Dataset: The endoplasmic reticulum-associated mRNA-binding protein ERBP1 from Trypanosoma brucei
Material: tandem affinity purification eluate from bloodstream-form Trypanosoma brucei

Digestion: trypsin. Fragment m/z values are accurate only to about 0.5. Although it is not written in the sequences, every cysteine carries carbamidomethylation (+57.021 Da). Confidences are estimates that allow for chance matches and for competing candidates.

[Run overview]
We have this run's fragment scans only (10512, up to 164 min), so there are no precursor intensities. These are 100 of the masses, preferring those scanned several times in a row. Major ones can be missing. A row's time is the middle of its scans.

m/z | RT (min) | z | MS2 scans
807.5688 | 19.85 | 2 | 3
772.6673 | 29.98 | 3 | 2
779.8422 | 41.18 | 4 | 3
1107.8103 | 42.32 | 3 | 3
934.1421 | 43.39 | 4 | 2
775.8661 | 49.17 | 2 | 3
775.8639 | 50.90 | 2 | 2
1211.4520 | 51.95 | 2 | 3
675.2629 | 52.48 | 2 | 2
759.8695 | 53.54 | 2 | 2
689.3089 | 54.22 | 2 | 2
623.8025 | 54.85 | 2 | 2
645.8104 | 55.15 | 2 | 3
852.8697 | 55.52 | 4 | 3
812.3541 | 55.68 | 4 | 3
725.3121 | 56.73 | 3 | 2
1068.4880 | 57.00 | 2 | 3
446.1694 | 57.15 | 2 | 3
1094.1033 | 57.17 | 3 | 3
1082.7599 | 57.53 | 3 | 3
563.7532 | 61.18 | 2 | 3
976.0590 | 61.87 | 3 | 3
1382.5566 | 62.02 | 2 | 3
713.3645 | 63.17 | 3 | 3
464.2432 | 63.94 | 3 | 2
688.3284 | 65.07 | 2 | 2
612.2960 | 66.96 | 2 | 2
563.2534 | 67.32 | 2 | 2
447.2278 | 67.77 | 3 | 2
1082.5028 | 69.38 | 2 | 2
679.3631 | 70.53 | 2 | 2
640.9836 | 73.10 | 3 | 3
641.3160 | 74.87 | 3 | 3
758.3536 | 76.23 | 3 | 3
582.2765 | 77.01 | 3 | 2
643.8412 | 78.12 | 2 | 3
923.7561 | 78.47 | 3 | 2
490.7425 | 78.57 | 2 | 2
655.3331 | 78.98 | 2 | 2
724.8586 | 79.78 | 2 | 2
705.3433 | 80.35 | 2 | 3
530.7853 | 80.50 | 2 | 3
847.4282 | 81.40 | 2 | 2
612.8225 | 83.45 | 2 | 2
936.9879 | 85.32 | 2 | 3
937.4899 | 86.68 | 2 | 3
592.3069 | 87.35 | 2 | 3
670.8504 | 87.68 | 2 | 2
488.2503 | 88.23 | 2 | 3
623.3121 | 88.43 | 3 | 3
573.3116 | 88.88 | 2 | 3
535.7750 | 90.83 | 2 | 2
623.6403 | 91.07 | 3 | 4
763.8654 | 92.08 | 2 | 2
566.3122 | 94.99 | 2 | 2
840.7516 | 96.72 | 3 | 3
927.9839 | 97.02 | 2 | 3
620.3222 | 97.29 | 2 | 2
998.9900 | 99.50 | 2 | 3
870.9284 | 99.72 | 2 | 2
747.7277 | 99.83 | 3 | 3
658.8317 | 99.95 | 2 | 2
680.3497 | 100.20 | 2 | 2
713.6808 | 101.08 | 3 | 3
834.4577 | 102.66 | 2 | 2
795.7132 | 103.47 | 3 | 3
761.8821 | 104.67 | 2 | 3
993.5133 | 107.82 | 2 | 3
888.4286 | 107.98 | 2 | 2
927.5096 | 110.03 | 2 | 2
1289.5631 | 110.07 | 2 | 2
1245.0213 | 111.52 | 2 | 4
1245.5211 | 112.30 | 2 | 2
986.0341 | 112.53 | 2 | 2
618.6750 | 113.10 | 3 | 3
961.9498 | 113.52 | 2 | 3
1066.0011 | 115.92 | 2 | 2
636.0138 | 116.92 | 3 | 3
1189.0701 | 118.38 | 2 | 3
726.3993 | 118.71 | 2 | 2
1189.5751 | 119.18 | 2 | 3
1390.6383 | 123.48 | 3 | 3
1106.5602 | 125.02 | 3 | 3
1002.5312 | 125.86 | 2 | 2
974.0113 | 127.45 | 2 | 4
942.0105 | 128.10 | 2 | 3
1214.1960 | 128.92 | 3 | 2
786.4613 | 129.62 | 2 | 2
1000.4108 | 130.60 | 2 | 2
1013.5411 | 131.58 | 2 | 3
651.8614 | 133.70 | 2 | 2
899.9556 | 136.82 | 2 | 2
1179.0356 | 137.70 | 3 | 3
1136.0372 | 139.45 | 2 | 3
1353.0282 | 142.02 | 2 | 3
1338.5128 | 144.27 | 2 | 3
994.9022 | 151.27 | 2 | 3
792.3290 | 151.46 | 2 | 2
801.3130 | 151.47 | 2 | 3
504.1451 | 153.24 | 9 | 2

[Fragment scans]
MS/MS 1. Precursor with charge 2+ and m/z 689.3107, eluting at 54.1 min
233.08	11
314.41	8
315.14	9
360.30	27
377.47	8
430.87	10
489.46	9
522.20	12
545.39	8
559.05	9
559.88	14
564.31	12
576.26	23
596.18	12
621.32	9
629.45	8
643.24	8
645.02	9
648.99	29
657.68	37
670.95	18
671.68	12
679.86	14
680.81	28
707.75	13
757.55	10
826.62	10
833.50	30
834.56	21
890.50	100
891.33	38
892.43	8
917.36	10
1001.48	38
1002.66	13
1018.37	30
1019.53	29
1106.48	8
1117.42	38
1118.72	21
Match: M[+15.9949]IVQGPDSDM[+15.9949]PR
Match probability: 99%
Peak labels: 621.32 y5, 833.50 y7, 890.50 y8, 1018.37 y9, 1117.42 y10, 360.30 b3, 545.39 b5, 757.55 b7, 1106.48 b10, 1001.48 y9-NH3, 826.62 b8-H2O, 233.08 a2, 891.33 y8 iso1, 1002.66 y9-NH3 iso1

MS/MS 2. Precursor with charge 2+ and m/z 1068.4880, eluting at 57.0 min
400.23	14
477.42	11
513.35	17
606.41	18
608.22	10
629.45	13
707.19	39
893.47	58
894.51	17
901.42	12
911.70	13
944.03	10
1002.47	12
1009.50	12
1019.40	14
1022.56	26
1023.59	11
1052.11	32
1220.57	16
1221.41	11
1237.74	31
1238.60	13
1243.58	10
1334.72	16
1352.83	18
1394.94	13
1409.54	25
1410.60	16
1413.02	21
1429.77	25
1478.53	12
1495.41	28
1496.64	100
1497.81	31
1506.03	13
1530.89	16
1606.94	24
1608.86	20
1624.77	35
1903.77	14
Match: VDNALQSGNSQESVTEQDSK
Match probability: 99%
Peak labels: 477.42 y4, 606.41 y5, 893.47 y8, 1022.56 y9, 1237.74 y11, 400.23 b4, 513.35 b5, 1243.58 b12, 1429.77 b14, 1530.89 b15, 1220.57 y11-NH3, 1334.72 y12-NH3, 894.51 y8 iso1, 1023.59 y9 iso1, 1221.41 y11-NH3 iso1, 1238.60 y11 iso1

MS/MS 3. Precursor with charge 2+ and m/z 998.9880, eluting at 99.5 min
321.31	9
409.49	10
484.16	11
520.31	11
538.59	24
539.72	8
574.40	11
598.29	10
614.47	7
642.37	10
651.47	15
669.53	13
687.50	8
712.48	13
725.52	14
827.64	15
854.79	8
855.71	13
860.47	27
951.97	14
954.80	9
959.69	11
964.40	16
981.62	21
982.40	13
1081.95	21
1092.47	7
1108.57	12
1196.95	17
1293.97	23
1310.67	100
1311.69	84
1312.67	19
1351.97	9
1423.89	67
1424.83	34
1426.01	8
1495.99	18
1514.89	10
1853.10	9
Match: ELTTEIDNNIEQISSYK
Match probability: 99%
Peak labels: 484.16 y4, 725.52 y6, 854.79 y7, 1081.95 y9, 598.29 y10++, 1310.67 y11, 1423.89 y12, 712.48 y12++, 827.64 y14++, 574.40 b5, 687.50 b6, 669.53 b6-H2O, 1495.99 b13-H2O, 1311.69 y11 iso1, 1424.83 y12 iso1

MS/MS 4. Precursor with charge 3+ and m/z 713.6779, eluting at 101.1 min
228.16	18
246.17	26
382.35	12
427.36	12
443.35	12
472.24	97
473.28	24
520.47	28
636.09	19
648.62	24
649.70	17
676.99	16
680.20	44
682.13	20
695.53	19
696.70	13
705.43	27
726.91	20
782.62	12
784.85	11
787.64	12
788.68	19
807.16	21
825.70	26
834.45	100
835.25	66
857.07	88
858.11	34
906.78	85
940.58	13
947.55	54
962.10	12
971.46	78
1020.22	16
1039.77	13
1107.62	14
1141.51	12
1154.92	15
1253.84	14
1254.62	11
Match: TPEVTCVVVDVSHEDPEVK
Match probability: 99%
Peak labels: 246.17 y2, 472.24 y4, 940.58 y8, 520.47 y9++, 1253.84 y11, 676.99 y12++, 857.07 y15++, 906.78 y16++, 971.46 y17++, 680.20 y18+++, 834.45 b15++, 947.55 b17++, 228.16 y2-H2O, 962.10 y17-H2O++, 427.36 b4 or y7++, 473.28 y4 iso1

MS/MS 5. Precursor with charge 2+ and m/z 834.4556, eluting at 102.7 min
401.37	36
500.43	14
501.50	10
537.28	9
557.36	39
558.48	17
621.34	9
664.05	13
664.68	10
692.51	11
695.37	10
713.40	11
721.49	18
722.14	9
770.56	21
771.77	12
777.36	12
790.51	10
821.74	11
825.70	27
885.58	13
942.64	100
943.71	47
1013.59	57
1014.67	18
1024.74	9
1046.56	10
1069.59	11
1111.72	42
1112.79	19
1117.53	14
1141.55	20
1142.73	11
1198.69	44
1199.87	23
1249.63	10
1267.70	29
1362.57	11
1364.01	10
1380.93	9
Match: LLDQGQAGDNVGVLLR
Match probability: 99%
Peak labels: 401.37 y3, 500.43 y4, 557.36 y5, 770.56 y7, 885.58 y8, 942.64 y9, 1013.59 y10, 1141.55 y11, 1198.69 y12, 664.05 y13++, 721.49 y14++, 1111.72 b11, 1267.70 b13, 1380.93 b14, 1249.63 b13-H2O, 825.70 precursor-H2O++, 558.48 y5 iso1, 943.71 y9 iso1, 1014.67 y10 iso1, 1112.79 b11 iso1, 1142.73 y11 iso1, 1199.87 y12 iso1

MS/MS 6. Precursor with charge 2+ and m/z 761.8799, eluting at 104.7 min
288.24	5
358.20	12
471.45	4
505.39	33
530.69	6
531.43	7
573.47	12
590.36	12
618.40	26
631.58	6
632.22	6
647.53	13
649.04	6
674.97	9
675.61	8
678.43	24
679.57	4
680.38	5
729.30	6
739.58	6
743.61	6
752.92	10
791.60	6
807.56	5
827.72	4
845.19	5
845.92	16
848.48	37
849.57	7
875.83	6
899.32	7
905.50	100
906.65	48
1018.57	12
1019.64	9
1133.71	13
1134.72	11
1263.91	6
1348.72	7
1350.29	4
Match: FLEDIGGIM[+15.9949]ENIR
Match probability: 99%
Peak labels: 288.24 y2, 531.43 y4, 678.43 y5, 791.60 y6, 848.48 y7, 905.50 y8, 1018.57 y9, 1133.71 y10, 632.22 y11++, 505.39 b4, 618.40 b5, 675.61 b6, 1348.72 b12, 827.72 b8-H2O, 590.36 a5, 647.53 a6, 752.92 precursor-H2O++, 679.57 y5 iso1, 849.57 y7 iso1, 906.65 y8 iso1, 1019.64 y9 iso1, 1134.72 y10 iso1

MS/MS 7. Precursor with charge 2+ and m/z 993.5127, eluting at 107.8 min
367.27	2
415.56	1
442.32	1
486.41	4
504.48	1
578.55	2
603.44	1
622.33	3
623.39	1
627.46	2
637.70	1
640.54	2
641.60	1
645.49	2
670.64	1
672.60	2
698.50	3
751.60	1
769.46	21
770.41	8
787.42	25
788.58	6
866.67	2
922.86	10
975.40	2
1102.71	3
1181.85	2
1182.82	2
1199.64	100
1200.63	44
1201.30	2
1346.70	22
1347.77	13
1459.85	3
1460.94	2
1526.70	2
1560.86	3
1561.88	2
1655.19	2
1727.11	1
Match: AAPSVTLFPPSSEELQANK
Match probability: 90%
Peak labels: 1102.71 y10, 1199.64 y11, 1346.70 y12, 1459.85 y13, 1560.86 y14, 922.86 y17++, 640.54 b7, 787.42 b8, 1526.70 b15, 1655.19 b16, 622.33 b7-H2O, 769.46 b8-H2O, 623.39 b7-H2O iso1, 641.60 b7 iso1, 770.41 b8-H2O iso1, 788.58 b8 iso1, 1200.63 y11 iso1, 1347.77 y12 iso1, 1460.94 y13 iso1, 1561.88 y14 iso1

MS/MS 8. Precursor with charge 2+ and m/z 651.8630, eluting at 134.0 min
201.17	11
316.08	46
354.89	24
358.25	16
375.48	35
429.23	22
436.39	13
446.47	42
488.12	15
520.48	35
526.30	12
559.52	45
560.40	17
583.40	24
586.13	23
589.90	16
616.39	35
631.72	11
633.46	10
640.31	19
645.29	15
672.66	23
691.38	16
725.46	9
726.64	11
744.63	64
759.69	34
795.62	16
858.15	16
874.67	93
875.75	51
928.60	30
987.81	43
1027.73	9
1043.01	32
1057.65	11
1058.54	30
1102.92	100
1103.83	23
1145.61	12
Match: SLDLDSIIAEVK
Match probability: 99%
Peak labels: 375.48 y3, 446.47 y4, 559.52 y5, 672.66 y6, 759.69 y7, 874.67 y8, 987.81 y9, 1102.92 y10, 744.63 b7, 928.60 b9, 1057.65 b10, 726.64 b7-H2O, 560.40 y5 iso1, 875.75 y8 iso1, 1103.83 y10 iso1

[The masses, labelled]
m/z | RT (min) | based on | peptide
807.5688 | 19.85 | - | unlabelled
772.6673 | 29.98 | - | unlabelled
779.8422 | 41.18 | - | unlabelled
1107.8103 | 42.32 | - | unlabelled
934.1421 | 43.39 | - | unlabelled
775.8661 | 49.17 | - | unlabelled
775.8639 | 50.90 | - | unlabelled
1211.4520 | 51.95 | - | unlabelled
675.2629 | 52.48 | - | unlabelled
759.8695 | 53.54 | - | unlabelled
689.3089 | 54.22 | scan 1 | M[+15.9949]IVQGPDSDM[+15.9949]PR
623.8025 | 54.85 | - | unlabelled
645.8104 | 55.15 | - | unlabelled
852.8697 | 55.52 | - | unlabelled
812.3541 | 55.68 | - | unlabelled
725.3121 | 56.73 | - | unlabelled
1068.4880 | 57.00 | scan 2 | VDNALQSGNSQESVTEQDSK
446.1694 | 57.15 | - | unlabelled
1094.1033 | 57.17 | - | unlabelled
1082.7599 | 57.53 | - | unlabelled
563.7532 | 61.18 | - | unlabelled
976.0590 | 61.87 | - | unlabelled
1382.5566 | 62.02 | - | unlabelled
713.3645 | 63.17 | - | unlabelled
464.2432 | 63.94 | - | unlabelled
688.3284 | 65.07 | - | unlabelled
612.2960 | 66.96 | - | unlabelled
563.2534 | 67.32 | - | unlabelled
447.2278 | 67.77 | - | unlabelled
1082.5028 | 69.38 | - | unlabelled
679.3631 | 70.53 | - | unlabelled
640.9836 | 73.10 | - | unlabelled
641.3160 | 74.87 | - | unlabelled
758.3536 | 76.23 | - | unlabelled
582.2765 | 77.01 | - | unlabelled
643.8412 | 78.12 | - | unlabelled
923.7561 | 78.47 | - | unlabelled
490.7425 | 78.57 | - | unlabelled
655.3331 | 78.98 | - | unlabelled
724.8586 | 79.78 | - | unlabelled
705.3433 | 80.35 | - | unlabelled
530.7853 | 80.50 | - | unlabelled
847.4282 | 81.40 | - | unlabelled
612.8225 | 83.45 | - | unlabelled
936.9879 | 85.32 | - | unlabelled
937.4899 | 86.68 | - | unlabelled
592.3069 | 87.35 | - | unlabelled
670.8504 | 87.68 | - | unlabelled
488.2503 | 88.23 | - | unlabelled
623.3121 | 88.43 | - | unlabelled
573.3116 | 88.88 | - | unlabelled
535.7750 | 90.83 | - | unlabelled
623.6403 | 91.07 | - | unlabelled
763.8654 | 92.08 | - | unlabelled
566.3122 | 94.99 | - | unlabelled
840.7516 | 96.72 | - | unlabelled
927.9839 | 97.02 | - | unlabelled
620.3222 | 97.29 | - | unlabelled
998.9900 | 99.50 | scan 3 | ELTTEIDNNIEQISSYK
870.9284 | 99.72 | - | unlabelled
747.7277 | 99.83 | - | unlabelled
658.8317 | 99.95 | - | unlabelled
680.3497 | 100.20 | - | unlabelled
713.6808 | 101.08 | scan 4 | TPEVTCVVVDVSHEDPEVK
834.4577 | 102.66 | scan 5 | LLDQGQAGDNVGVLLR
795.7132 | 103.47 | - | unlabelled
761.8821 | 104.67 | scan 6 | FLEDIGGIM[+15.9949]ENIR
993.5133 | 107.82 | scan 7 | AAPSVTLFPPSSEELQANK
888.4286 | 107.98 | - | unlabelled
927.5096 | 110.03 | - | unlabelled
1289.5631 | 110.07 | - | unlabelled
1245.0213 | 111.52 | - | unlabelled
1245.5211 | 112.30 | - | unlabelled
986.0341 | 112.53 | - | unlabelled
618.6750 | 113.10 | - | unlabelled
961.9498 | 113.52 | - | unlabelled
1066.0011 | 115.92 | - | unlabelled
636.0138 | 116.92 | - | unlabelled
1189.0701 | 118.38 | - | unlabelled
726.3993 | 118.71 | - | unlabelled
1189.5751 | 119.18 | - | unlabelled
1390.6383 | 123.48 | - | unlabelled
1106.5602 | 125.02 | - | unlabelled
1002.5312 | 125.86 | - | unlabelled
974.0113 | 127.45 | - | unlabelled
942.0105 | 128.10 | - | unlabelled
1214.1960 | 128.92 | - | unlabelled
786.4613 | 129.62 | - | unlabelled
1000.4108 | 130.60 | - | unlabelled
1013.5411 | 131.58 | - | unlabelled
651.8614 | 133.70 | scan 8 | SLDLDSIIAEVK
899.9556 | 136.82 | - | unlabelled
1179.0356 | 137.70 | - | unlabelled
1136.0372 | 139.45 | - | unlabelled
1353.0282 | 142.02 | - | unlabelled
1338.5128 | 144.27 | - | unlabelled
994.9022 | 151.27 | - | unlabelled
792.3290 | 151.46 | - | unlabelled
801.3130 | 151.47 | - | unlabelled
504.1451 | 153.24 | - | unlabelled